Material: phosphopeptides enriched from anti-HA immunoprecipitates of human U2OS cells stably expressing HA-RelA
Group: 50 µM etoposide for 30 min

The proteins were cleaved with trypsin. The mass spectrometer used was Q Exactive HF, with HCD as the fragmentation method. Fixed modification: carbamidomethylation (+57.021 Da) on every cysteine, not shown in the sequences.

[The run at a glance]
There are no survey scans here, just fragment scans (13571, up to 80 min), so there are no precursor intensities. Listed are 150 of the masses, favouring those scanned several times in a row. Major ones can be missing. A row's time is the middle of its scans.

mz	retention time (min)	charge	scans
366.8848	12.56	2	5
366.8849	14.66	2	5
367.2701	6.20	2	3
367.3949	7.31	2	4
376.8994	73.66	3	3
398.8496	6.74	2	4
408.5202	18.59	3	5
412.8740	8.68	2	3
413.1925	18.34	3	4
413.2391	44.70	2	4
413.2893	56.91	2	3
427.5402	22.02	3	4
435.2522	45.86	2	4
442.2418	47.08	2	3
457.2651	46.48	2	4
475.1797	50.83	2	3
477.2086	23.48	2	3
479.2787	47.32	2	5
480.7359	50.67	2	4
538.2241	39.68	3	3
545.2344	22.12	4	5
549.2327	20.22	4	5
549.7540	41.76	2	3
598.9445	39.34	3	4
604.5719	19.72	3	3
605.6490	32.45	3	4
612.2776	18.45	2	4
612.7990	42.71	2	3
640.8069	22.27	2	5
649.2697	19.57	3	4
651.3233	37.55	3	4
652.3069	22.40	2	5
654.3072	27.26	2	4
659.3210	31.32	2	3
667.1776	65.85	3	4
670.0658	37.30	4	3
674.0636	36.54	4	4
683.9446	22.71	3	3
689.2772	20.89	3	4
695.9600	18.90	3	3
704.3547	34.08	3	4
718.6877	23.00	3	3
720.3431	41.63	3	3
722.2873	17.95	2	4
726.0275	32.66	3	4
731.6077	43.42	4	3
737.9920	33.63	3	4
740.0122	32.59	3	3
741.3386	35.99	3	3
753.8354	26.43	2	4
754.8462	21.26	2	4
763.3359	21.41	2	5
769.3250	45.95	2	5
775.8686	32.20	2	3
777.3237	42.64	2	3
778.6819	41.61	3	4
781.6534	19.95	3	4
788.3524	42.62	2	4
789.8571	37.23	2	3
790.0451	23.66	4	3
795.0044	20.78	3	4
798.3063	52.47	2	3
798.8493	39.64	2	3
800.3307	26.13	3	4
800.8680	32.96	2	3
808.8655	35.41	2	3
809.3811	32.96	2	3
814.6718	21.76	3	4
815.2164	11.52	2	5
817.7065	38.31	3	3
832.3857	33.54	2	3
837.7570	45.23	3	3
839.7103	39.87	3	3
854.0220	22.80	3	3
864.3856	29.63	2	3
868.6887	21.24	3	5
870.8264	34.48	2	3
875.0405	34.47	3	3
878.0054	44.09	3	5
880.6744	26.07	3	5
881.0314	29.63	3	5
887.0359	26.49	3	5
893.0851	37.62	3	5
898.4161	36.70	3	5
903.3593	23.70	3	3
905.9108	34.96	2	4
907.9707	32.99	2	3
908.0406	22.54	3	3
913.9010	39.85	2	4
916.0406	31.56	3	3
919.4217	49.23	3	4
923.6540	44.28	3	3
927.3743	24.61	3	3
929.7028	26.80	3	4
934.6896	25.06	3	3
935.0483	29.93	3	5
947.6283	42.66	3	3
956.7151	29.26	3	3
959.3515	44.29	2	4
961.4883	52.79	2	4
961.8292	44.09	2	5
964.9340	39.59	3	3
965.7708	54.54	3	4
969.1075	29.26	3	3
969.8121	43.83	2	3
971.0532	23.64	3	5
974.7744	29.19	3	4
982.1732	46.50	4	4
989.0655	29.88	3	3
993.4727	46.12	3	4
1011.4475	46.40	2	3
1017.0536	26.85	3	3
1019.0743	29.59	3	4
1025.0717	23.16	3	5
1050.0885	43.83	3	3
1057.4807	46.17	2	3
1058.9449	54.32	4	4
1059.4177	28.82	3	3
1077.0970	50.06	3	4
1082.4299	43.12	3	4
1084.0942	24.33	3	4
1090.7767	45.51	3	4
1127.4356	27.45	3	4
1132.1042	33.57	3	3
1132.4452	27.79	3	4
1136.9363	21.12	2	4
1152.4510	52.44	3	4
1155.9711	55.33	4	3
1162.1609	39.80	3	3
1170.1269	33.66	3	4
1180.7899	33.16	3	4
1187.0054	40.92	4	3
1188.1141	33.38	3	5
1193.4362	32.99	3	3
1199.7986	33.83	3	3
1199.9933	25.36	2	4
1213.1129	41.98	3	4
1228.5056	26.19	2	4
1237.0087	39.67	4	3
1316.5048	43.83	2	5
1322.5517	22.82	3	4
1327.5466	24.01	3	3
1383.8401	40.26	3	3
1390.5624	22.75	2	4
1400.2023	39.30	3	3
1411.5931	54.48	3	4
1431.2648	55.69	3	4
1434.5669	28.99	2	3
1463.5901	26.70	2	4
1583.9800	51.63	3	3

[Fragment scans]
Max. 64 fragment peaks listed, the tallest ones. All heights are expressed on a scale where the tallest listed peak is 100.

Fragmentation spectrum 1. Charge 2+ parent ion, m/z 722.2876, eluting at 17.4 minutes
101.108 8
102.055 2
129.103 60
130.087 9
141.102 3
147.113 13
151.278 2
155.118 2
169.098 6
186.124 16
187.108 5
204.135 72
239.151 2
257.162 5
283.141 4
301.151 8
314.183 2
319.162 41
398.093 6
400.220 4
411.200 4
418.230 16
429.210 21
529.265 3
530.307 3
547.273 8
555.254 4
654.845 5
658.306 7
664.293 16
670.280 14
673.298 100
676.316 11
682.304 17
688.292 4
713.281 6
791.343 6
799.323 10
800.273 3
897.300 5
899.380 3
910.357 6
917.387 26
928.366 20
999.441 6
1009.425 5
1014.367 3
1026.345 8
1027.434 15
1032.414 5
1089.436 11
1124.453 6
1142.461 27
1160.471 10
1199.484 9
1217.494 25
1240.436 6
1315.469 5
First choice: KGAGDGS(+79.97)DEEVDGK (firm)
Source protein: Myosin-9 (MYH9, P35579)
Ion assignments: y1 +K (147.113), y2 +G (204.135), y3 +D (319.162), y4 +V (418.230), y5 +E (547.273), y6 +E (676.316), y7 +D (791.343), y13 (1315.469), b2 +KG (186.124), b3 +A (257.162), b4 +G (314.183), b5 +D (429.210), b9 (897.300), b10 +E (1026.345), b12 +VD (1240.436), y1-H2O (129.103), y1-NH3 (130.087), y2-NH3 (187.108), y3-H2O (301.151), y4-H2O (400.220), y5-H2O (529.265), y6-H2O (658.306), y9-H3PO4 (917.387), y10-H3PO4 (1032.414), y11-H3PO4 (1089.436), y12-H3PO4 (1160.471), y13-H3PO4 (1217.494), b2-NH3 (169.098), b3-H2O (239.151), b5-H2O (411.200), b7-H3PO4 (555.254), b8-H3PO4 (670.280), b9-H3PO4 (799.323), b10-H3PO4 (928.366), b11-H3PO4 (1027.434), b12-H3PO4 (1142.461), b13-H3PO4 (1199.484), a1 (101.108), parent-H3PO4 2+ (673.298), parent-H2O 2+ (713.281), imm. E (102.055)

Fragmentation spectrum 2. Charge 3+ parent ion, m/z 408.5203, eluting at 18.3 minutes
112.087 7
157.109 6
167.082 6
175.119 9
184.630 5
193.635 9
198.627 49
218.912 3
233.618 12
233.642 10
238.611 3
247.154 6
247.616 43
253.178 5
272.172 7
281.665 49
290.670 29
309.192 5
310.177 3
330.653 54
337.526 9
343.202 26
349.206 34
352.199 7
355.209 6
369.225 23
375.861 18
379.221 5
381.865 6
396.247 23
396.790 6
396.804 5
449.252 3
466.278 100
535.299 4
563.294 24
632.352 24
First choice: RRT(+79.97)PS(+79.97)PPPR (firm)
Source protein: Serine/arginine repetitive matrix protein 1 (SRRM1, Q8IYB3)
Ion assignments: y1 +R (175.119), y2 +P (272.172), y3 +P (369.225), y4 +P (466.278), y4 2+ (233.642), b2 2+ +RR (157.109), b3 2+ +T(+79.97) (247.616), y3-NH3 (352.199), y4-NH3 (449.252), y5-H3PO4 (535.299), y6-H3PO4 (632.352), b3-H3PO4 (396.247), b3-H3PO4 2+ (198.627), b3-H2O 2+ (238.611), b4-H3PO4 2+ (247.154), b5-H3PO4 2+ (330.653), parent-H3PO4 3+ (375.861), imm. R-NH3 (112.087)

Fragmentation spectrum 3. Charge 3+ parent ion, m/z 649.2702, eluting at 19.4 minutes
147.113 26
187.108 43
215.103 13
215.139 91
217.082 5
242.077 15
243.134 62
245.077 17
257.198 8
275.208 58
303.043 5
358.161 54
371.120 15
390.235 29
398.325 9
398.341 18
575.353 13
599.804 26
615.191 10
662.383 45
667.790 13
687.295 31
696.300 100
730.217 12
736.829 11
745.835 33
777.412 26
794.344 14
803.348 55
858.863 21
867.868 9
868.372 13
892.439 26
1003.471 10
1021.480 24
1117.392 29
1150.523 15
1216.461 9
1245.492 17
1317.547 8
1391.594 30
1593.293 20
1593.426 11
First choice: IEDVGS(+79.97)DEEDDSGKDKK (firm)
Source protein: Heat shock protein HSP 90-beta (HSP90AB1, P08238) (or a close relative)
Ion assignments: y1 +K (147.113), y2 +K (275.208), y3 +D (390.235), y5 +GK (575.353), y6 +S (662.383), y7 +D (777.412), y8 +D (892.439), y9 +E (1021.480), y10 +E (1150.523), b2 +IE (243.134), b3 +D (358.161), y2-H2O (257.198), y3-NH3 2+ (187.108), y9-H2O (1003.471), y12-H3PO4 2+ (667.790), y13-H3PO4 (1391.594), y13-H3PO4 2+ (696.300), y14-H3PO4 2+ (745.835), y15-H3PO4 2+ (803.348), y16-H3PO4 2+ (867.868), a2 (215.139), internal DV (215.103), internal ED-CO (217.082), internal ED (245.077), y16-H3PO4 2+ isotope (868.372)

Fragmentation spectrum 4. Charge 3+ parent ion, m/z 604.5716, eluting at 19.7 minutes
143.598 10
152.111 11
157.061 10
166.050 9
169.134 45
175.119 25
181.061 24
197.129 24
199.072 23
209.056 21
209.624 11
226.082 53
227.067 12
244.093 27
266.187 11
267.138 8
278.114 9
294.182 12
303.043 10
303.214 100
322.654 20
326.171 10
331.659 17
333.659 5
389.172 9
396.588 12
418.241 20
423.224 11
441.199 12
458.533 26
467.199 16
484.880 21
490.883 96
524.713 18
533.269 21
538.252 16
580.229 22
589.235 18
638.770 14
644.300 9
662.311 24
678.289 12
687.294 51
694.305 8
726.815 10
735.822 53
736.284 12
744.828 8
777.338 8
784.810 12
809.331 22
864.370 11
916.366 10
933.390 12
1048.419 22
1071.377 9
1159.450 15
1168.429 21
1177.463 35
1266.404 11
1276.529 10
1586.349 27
First choice: ENPPVEDS(+79.97)SDEDDKR (good)
Source protein: Dolichyl-diphosphooligosaccharide--protein glycosyltransferase subunit STT3B (STT3B, Q8TCJ2)
Ion assignments: y1 +R (175.119), y2 +K (303.214), y2 2+ (152.111), y3 +D (418.241), y3 2+ (209.624), y4 +D (533.269), y4 2+ (267.138), y5 +E (662.311), y5 2+ (331.659), y6 +D (777.338), y6 2+ (389.172), y7 +S (864.370), y12 2+ (736.284), y13 2+ +P (784.810), b2 +EN (244.093), y2-NH3 2+ (143.598), y5-H2O (644.300), y5-H2O 2+ (322.654), y8-H3PO4 (933.390), y8-H3PO4 2+ (467.199), y9-H3PO4 (1048.419), y9-H3PO4 2+ (524.713), y10-H3PO4 (1177.463), y10-H3PO4 2+ (589.235), y11-H3PO4 (1276.529), y11-H3PO4 2+ (638.770), y12-H3PO4 2+ (687.294), y13-H3PO4 2+ (735.822), b2-H2O (226.082), b2-NH3 (227.067), internal PV-CO (169.134), internal PV (197.129), internal PPV (294.182), internal PVE (326.171), internal PPVE (423.224), internal PVED (441.199), internal PPVED (538.252)

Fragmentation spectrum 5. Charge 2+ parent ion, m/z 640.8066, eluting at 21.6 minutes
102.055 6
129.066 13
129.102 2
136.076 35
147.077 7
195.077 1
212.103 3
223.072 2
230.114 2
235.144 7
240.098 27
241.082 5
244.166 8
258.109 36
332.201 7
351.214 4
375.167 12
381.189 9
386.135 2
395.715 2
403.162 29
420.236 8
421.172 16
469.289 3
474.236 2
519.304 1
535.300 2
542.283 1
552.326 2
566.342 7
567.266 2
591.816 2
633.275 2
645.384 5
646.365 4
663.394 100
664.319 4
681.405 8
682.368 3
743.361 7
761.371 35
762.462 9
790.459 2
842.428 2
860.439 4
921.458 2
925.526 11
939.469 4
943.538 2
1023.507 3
First choice: EQYVPPRS(+79.97)PK (firm)
Source protein: La-related protein 4 (LARP4, Q71RC2)
Ion assignments: y2 +PK (244.166), y4 +RS(+79.97) (567.266), y5 +P (664.319), y6 +P (761.371), y6 2+ (381.189), y7 +V (860.439), y8 +Y (1023.507), b2 +EQ (258.109), b3 +Y (421.172), y1-H2O (129.102), y4-H3PO4 (469.289), y5-H3PO4 (566.342), y6-H3PO4 (663.394), y6-H2O (743.361), y6-H3PO4 2+ (332.201), y7-H3PO4 (762.462), y7-H2O (842.428), y8-H3PO4 (925.526), b2-H2O (240.098), b2-NH3 (241.082), b3-H2O (403.162), b8-H3PO4 (939.469), a1 (102.055), a2 (230.114), parent-H3PO4 2+ (591.816), internal PPR (351.214), imm. Y (136.076)

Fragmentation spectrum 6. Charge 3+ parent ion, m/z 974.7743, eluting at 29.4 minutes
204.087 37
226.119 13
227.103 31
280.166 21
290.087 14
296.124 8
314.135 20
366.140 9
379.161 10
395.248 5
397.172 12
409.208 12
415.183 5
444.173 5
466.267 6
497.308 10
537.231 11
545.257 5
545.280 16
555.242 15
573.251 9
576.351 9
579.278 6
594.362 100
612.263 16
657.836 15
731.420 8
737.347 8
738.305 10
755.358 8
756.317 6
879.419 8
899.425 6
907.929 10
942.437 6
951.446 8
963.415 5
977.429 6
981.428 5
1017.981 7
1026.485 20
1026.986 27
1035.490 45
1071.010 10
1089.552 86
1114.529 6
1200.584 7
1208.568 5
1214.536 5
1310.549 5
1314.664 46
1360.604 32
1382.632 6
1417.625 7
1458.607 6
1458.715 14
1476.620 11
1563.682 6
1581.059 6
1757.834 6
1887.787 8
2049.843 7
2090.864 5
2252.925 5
First choice: S(+79.97)LPESTSAPASGPSDGSPQPCTHPPGPVK (good)
Source protein: NF-kappa-B inhibitor epsilon (NFKBIE, O00221)
Ion assignments: y5 (497.308), y6 +P (594.362), y7 +H (731.420), y10 +PCT (1089.552), y10 2+ (545.280), y12 +PQ (1314.664), y12 2+ (657.836), y14 +GS (1458.715), y17 +PSD (1757.834), y17 2+ (879.419), y18 2+ +G (907.929), y19 2+ +S (951.446), y21 2+ +PA (1035.490), y22 2+ +A (1071.010), y23 2+ +S (1114.529), y25 2+ +ST (1208.568), y11-NH3 (1200.584), y19-H2O 2+ (942.437), y21-H2O 2+ (1026.485), y21-NH3 2+ (1026.986), b3-H3PO4 (280.166), b4-H3PO4 (409.208), b8-H3PO4 (755.358), internal PQ (226.119), internal PE (227.103), internal PES-H2O (296.124), internal PES (314.135), internal PEST (415.183), internal PSDGS (444.173), internal PESTSA (573.251)

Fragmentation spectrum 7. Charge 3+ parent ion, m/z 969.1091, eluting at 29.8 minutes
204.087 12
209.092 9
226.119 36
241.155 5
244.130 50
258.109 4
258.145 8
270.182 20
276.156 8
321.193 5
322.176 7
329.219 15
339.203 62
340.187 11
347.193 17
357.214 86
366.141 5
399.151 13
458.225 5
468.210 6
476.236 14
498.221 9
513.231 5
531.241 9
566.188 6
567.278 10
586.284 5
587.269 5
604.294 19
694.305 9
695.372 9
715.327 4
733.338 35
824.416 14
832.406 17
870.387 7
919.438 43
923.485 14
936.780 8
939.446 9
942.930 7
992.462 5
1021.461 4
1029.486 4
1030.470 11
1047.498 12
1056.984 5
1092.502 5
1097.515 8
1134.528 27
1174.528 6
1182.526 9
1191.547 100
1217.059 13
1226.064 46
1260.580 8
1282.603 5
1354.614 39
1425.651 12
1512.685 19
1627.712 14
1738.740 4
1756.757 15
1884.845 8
First choice: DKLPS(+79.97)TAEVKEDSAYGSQSVEQEAEK (tentative) or DKLPST(+79.97)AEVKEDSAYGSQSVEQEAEK (tentative)
Positional isomers that this scan does not fully resolve.
Source protein: Nuclear factor NF-kappa-B p100 subunit (NFKB2, Q00653)
Ion assignments (first sequence): y2 +EK (276.156), y3 +A (347.193), y4 +E (476.236), y5 +Q (604.294), y6 +E (733.338), y7 +V (832.406), y8 +S (919.438), y9 +Q (1047.498), y10 +S (1134.528), y11 +G (1191.547), y12 +Y (1354.614), y13 +A (1425.651), y14 +S (1512.685), y15 +D (1627.712), y16 +E (1756.757), y17 +K (1884.845), y17 2+ (942.930), y18 2+ +V (992.462), y19 2+ +E (1056.984), y20 2+ +A (1092.502), b2 +DK (244.130), b3 +L (357.214), b9 (1021.461), y2-H2O (258.145), y4-H2O (458.225), y5-H2O (586.284), y5-NH3 (587.269), y6-H2O (715.327), y9-H2O (1029.486), y9-NH3 (1030.470), y11-NH3 (1174.528), y16-H2O (1738.740), y23-H3PO4 2+ (1226.064), y24-H3PO4 2+ (1282.603), b2-H2O (226.119), b3-H2O (339.203), b3-NH3 (340.187), b7-H3PO4 (695.372), b8-H3PO4 (824.416), b9-H3PO4 (923.485), b11-H2O (1260.580), a3 (329.219), internal EQ (258.109), internal PS(+79.97)TAE (566.188)

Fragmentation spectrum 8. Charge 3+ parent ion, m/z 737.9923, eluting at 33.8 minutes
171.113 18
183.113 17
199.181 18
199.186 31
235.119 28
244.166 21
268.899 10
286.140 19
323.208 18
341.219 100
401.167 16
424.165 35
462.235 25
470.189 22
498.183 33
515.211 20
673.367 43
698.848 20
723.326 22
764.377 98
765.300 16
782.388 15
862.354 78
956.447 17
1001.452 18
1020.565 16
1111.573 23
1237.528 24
First choice: LGDDNLCNTPHLPPCS(+79.97)PPK (firm)
Source protein: Cell division control protein 6 homolog (CDC6, Q99741)
Ion assignments: y2 +PK (244.166), y3 +P (341.219), y6 +PCS(+79.97) (765.300), y7 +P (862.354), b2 +LG (171.113), b3 +D (286.140), b4 +D (401.167), b5 +N (515.211), b11 (1237.528), y3-H2O (323.208), y7-H3PO4 (764.377), y10-H3PO4 (1111.573), b5-NH3 (498.183), internal PH (235.119)

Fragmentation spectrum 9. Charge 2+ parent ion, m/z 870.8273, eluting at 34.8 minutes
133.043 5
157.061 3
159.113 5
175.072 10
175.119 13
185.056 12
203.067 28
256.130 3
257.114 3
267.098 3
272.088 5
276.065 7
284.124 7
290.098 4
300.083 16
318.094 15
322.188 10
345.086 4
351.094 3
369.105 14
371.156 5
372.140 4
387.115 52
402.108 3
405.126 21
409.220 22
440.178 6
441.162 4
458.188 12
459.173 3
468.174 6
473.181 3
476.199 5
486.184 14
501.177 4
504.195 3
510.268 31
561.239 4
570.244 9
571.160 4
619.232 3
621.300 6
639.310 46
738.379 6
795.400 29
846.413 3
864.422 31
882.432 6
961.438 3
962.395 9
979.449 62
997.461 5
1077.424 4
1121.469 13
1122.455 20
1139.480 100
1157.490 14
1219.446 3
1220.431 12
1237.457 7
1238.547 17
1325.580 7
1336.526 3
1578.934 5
First choice: DSDSVCDS(+79.97)GVETSFR (firm)
Source protein: Nuclear factor NF-kappa-B p105 subunit (NFKB1, P19838)
Ion assignments: y1 +R (175.119), y2 +F (322.188), y3 +S (409.220), y4 +T (510.268), y5 +E (639.310), y6 +V (738.379), y7 +G (795.400), y8 +S(+79.97) (962.395), y9 +D (1077.424), y10 +C (1237.457), y10 2+ (619.232), y11 +V (1336.526), b2 +DS (203.067), b3 +D (318.094), b4 +S (405.126), b5 +V (504.195), y5-H2O (621.300), y8-H3PO4 (864.422), y9-H3PO4 (979.449), y10-H3PO4 (1139.480), y10-H2O (1219.446), y10-NH3 (1220.431), y10-H3PO4 2+ (570.244), y11-H3PO4 (1238.547), y12-H3PO4 (1325.580), b2-H2O (185.056), b3-H2O (300.083), b4-H2O (387.115), b5-H2O (486.184), a2 (175.072), a3 (290.098), a5 (476.199), internal CD (276.065), imm. C(cam) (133.043)

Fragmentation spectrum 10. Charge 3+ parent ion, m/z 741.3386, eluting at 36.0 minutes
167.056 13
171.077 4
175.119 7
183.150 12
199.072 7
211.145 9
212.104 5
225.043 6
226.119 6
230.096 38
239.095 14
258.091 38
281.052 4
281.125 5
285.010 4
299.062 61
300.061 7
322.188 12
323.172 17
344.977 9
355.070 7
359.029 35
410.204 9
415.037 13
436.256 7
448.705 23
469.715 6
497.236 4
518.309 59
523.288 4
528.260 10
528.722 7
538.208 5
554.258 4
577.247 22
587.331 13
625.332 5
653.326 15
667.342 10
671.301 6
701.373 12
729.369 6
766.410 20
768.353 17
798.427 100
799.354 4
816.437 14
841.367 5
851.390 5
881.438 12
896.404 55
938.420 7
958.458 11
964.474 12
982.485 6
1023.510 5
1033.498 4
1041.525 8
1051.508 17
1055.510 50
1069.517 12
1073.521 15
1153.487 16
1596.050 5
First choice: LPPQSSGVDTSPCPNS(+79.97)PVFR (firm)
Source protein: Breast cancer anti-estrogen resistance protein 3 (BCAR3, O75815)
Ion assignments: y1 +R (175.119), y2 +F (322.188), y4 +PV (518.309), y6 +NS(+79.97) (799.354), y7 +P (896.404), y7 2+ (448.705), y8 2+ +C (528.722), y9 +P (1153.487), y9 2+ (577.247), b2 +LP (211.145), b4 +PQ (436.256), b5 +S (523.288), b7 +SG (667.342), b8 +V (766.410), b9 +D (881.438), b10 +T (982.485), b11 +S (1069.517), y5-H3PO4 (587.331), y6-H3PO4 (701.373), y7-H3PO4 (798.427), y8-H3PO4 (958.458), y9-H3PO4 (1055.510), y9-H3PO4 2+ (528.260), b10-H2O (964.474), b11-H2O (1051.508), a2 (183.150), a11 (1041.525), internal PN (212.104), internal PQ (226.119), internal PC-CO (230.096), internal PC (258.091), internal PPQ (323.172), internal PPQS (410.204), internal PPQSS (497.236), internal PPQSSG (554.258)

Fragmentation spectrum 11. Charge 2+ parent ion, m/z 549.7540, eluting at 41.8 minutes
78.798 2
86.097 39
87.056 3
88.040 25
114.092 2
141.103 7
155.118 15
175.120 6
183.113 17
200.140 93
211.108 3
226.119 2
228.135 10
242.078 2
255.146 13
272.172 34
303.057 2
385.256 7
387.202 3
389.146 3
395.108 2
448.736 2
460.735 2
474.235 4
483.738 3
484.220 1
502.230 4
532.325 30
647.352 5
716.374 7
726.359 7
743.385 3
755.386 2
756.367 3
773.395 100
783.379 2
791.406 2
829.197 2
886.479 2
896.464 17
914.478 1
First choice: NIGS(+79.97)DFIPR (firm)
Source protein: Mitogen-activated protein kinase kinase kinase 8 (MAP3K8, P41279)
Ion assignments: y1 +R (175.120), y2 +P (272.172), y3 +I (385.256), y4 +F (532.325), y5 +D (647.352), b2 +NI (228.135), y2-NH3 (255.146), y6-H3PO4 (716.374), y7-H3PO4 (773.395), y7-H3PO4 2+ (387.202), y8-H3PO4 (886.479), y8-NH3 2+ (484.220), b2-NH3 (211.108), a1 (87.056), a2 (200.140), imm. L/I (86.097), imm. D (88.040)

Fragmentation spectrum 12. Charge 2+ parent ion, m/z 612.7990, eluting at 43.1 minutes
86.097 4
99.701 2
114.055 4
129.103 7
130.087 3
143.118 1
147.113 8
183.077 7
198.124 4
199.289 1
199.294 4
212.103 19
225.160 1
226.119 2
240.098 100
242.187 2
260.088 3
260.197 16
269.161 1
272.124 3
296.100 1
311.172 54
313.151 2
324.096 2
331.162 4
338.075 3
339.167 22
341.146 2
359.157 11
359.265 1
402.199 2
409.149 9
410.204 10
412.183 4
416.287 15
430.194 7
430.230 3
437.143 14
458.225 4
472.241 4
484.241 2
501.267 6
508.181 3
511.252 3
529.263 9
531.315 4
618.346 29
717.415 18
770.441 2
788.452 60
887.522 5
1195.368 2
First choice: (+42.01)-AS(+79.97)GVAVSDGVIK (firm)
Source protein: Cofilin-1 (CFL1, P23528)
Ion assignments: y1 +K (147.113), y2 +I (260.197), y3 +V (359.265), y4 +G (416.287), y5 +D (531.315), y6 +S (618.346), y7 +V (717.415), y8 +A (788.452), y9 +V (887.522), b1 +(+42.01)-A (114.055), b3 +S(+79.97)G (338.075), b4 +V (437.143), b5 +A (508.181), y1-H2O (129.103), y1-NH3 (130.087), y2-H2O (242.187), y8-H2O (770.441), b2-H3PO4 (183.077), b3-H3PO4 (240.098), b4-H3PO4 (339.167), b5-H3PO4 (410.204), a4 (409.149), internal SDG (260.088), internal DGV (272.124), internal S(+79.97)GV (324.096), internal VSDG (359.157), imm. L/I (86.097)

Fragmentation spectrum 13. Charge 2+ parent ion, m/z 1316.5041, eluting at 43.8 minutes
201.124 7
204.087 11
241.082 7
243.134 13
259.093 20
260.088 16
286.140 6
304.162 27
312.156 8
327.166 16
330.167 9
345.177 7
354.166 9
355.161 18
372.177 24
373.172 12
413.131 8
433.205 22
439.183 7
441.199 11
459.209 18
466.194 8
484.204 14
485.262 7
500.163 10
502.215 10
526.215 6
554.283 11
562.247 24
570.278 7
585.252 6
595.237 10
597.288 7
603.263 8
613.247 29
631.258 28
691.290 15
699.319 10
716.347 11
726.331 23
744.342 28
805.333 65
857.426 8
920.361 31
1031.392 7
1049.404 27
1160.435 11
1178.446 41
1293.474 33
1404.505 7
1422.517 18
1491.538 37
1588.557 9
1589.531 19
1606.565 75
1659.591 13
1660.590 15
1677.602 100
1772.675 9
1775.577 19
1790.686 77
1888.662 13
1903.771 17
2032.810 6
First choice: GDSIEEILADS(+79.97)EDEEDNEEEER (firm)
Source protein: RRP12-like protein (RRP12, Q5JTH9)
Ion assignments: y2 +ER (304.162), y3 +E (433.205), y4 +E (562.247), y5 +E (691.290), y6 +N (805.333), y7 +D (920.361), y8 +E (1049.404), y9 +E (1178.446), y10 +D (1293.474), y11 +E (1422.517), y14 +ADS(+79.97) (1775.577), y15 +L (1888.662), b3 +GDS (260.088), b4 +I (373.172), b5 +E (502.215), b6 +E (631.258), b7 +I (744.342), b8 +L (857.426), y8-H2O (1031.392), y9-H2O (1160.435), y11-H2O (1404.505), y12-H3PO4 (1491.538), y13-H3PO4 (1606.565), y14-H3PO4 (1677.602), y15-H3PO4 (1790.686), y16-H3PO4 (1903.771), y17-H3PO4 (2032.810), b4-H2O (355.161), b5-H2O (484.204), b6-H2O (613.247), b7-H2O (726.331), a4 (345.177), a6 (603.263), a7 (716.347), internal SI (201.124), internal EE-H2O (241.082), internal IE (243.134), internal EE (259.093), internal SIE-H2O (312.156), internal SIE (330.167), internal IEE-H2O (354.166), internal IEE (372.177), internal SIEE (459.209), internal IEEI (485.262)

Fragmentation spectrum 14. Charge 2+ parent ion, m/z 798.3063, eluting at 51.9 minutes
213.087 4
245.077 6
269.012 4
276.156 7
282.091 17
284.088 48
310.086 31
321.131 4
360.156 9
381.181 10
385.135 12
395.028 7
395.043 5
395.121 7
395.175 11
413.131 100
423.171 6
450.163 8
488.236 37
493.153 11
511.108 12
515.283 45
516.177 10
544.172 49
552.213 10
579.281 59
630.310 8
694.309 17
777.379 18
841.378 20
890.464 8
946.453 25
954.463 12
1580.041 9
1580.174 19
First choice: (+42.01)-S(+79.97)GDEMIFDPTM(+15.99)SK (firm)
Source protein: Eukaryotic translation initiation factor 2 subunit 2 (EIF2S2, P20042)
Ion assignments: y3 +M(+15.99)SK (381.181), y5 +PT (579.281), y6 +D (694.309), y7 +F (841.378), y8 +I (954.463), b4 (511.108), y5-CH4SO (515.283), y6-CH4SO (630.310), y7-CH4SO (777.379), y8-CH4SO (890.464), b3-H3PO4 (284.088), b4-H3PO4 (413.131), b5-H3PO4 (544.172), internal DP (213.087), internal DE (245.077), internal FDP (360.156)

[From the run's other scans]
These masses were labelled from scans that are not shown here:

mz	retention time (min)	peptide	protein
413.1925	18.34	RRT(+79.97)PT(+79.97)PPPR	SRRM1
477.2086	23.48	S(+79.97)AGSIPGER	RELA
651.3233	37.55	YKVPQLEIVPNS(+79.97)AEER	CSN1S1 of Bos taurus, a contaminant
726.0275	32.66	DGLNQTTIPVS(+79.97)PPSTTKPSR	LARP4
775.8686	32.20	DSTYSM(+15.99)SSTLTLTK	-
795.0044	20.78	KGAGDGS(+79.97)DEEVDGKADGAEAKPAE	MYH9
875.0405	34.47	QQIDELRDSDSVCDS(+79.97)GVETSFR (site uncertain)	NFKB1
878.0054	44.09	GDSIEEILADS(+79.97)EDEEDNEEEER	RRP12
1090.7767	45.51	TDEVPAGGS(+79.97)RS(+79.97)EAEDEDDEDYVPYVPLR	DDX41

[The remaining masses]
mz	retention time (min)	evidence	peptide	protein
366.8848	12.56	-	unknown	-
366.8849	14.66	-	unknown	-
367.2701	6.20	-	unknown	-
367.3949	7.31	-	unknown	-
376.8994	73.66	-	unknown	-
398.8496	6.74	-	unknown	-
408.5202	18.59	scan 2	RRT(+79.97)PS(+79.97)PPPR	SRRM1
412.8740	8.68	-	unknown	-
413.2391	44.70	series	probably an ethoxylated polymer, one of a series 44.026 Da apart in neutral mass	-
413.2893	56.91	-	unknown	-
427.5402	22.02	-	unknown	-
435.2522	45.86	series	probably an ethoxylated polymer, one of a series 44.026 Da apart in neutral mass	-
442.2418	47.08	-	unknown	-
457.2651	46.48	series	probably an ethoxylated polymer, one of a series 44.026 Da apart in neutral mass	-
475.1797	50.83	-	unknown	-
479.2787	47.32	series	probably an ethoxylated polymer, one of a series 44.026 Da apart in neutral mass	-
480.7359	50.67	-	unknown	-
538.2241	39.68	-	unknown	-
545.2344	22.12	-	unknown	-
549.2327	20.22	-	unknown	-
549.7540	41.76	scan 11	NIGS(+79.97)DFIPR	MAP3K8
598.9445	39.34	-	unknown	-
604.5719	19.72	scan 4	ENPPVEDS(+79.97)SDEDDKR	STT3B
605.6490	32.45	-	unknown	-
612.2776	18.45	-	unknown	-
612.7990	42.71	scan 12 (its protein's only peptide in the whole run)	(+42.01)-AS(+79.97)GVAVSDGVIK	CFL1 (rests on one peptide)
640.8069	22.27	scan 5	EQYVPPRS(+79.97)PK	LARP4
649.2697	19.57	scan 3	IEDVGS(+79.97)DEEDDSGKDKK	HSP90AB1 (or a close relative)
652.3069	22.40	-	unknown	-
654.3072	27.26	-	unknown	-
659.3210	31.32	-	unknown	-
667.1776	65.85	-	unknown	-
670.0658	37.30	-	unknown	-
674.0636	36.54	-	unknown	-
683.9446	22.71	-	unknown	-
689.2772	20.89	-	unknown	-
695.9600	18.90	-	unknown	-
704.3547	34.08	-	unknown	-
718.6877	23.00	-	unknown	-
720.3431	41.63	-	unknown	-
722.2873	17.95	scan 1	KGAGDGS(+79.97)DEEVDGK	MYH9
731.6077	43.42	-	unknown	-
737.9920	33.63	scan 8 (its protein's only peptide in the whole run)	LGDDNLCNTPHLPPCS(+79.97)PPK	CDC6 (rests on one peptide)
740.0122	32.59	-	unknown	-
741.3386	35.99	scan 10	LPPQSSGVDTSPCPNS(+79.97)PVFR	BCAR3
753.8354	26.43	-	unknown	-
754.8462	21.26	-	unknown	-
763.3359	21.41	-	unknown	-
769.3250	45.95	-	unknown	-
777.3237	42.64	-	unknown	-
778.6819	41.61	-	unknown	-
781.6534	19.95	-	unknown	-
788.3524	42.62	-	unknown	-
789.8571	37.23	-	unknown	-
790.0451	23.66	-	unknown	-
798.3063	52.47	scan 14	(+42.01)-S(+79.97)GDEMIFDPTM(+15.99)SK	EIF2S2
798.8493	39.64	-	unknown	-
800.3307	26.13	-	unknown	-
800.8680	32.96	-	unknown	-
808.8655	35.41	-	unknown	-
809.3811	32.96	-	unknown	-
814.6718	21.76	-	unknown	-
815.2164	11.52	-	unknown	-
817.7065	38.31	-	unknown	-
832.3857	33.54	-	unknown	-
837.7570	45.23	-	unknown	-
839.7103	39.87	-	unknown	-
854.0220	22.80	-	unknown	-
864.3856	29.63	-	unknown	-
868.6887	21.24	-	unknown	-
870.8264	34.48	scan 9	DSDSVCDS(+79.97)GVETSFR	NFKB1
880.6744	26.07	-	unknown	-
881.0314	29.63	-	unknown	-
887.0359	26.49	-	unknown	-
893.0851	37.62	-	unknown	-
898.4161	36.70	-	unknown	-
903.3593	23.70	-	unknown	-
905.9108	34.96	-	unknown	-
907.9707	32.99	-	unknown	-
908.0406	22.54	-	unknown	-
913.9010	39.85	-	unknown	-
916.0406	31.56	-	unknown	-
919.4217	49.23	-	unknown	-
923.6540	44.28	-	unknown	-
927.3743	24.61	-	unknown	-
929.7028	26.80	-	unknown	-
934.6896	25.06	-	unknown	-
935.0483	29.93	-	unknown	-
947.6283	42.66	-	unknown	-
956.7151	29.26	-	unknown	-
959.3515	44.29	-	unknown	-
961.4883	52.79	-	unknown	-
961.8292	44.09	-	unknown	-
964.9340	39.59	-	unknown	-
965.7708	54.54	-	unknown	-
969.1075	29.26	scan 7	DKLPS(+79.97)TAEVKEDSAYGSQSVEQEAEK (site uncertain)	NFKB2
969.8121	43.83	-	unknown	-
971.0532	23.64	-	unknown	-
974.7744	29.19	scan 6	S(+79.97)LPESTSAPASGPSDGSPQPCTHPPGPVK	NFKBIE
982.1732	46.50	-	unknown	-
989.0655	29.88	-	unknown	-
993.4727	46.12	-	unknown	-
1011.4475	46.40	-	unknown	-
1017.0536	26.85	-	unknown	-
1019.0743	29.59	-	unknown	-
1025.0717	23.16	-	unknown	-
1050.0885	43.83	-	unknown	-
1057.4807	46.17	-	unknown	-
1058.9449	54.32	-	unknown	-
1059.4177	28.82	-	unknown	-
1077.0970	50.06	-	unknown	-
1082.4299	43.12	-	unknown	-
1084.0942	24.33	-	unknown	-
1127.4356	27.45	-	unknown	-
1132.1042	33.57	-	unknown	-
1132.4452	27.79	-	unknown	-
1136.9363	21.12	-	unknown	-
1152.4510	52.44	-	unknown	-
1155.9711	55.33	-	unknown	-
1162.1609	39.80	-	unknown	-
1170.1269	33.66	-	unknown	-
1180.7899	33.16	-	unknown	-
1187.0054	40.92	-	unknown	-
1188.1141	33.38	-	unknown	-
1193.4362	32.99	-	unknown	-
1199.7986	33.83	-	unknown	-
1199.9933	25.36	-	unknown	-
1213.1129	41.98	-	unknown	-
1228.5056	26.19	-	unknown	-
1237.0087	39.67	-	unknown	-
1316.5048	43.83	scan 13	GDSIEEILADS(+79.97)EDEEDNEEEER	RRP12
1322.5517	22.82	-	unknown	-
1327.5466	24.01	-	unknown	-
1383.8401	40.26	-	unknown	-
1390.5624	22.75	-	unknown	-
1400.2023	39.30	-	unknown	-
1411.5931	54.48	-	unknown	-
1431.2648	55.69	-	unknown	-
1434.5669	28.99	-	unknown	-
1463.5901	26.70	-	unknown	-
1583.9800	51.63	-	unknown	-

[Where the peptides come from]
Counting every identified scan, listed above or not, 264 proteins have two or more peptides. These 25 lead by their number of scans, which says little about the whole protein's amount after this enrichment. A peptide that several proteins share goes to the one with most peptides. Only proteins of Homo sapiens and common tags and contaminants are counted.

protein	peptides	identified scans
Serine/arginine repetitive matrix protein 1 (SRRM1, Q8IYB3)	21	50
Transcription factor p65 (RELA, Q04206)	18	48
Nuclear factor NF-kappa-B p100 subunit (NFKB2, Q00653)	20	35
Treacle protein (TCOF1, Q13428)	22	33
Nuclear factor NF-kappa-B p105 subunit (NFKB1, P19838)	6	28
Breast cancer anti-estrogen resistance protein 3 (BCAR3, O75815)	9	24
pre-rRNA 2'-O-ribose RNA methyltransferase FTSJ3 (FTSJ3, Q8IY81)	11	23
Y-box-binding protein 1 (YBX1, P67809)	6	22
Myosin-9 (MYH9, P35579)	7	20
Probable ATP-dependent RNA helicase DDX41 (DDX41, Q9UJV9)	6	17
RRP12-like protein (RRP12, Q5JTH9)	4	17
ATP-binding cassette sub-family F member 1 (ABCF1, Q8NE71)	8	16
La-related protein 4 (LARP4, Q71RC2)	3	16
Breast cancer anti-estrogen resistance protein 1 (BCAR1, P56945)	9	15
NF-kappa-B inhibitor beta (NFKBIB, Q15653)	8	15
RNA cytosine C(5)-methyltransferase NSUN2 (NSUN2, Q08J23)	6	15
MAP7 domain-containing protein 1 (MAP7D1, Q3KQU3)	11	14
Plectin (PLEC, Q15149)	8	14
Oxysterol-binding protein-related protein 3 (OSBPL3, Q9H4L5)	6	14
Vimentin (VIM, P08670)	8	13
NF-kappa-B inhibitor epsilon (NFKBIE, O00221)	6	13
Inner centromere protein (INCENP, Q9NQS7)	5	13
Alpha-S1-casein (CSN1S1, P02662, Bos taurus), a common contaminant	3	13
PHD and RING finger domain-containing protein 1 (PHRF1, Q9P1Y6)	11	12
BRCA1-A complex subunit RAP80 (UIMC1, Q96RL1)	8	12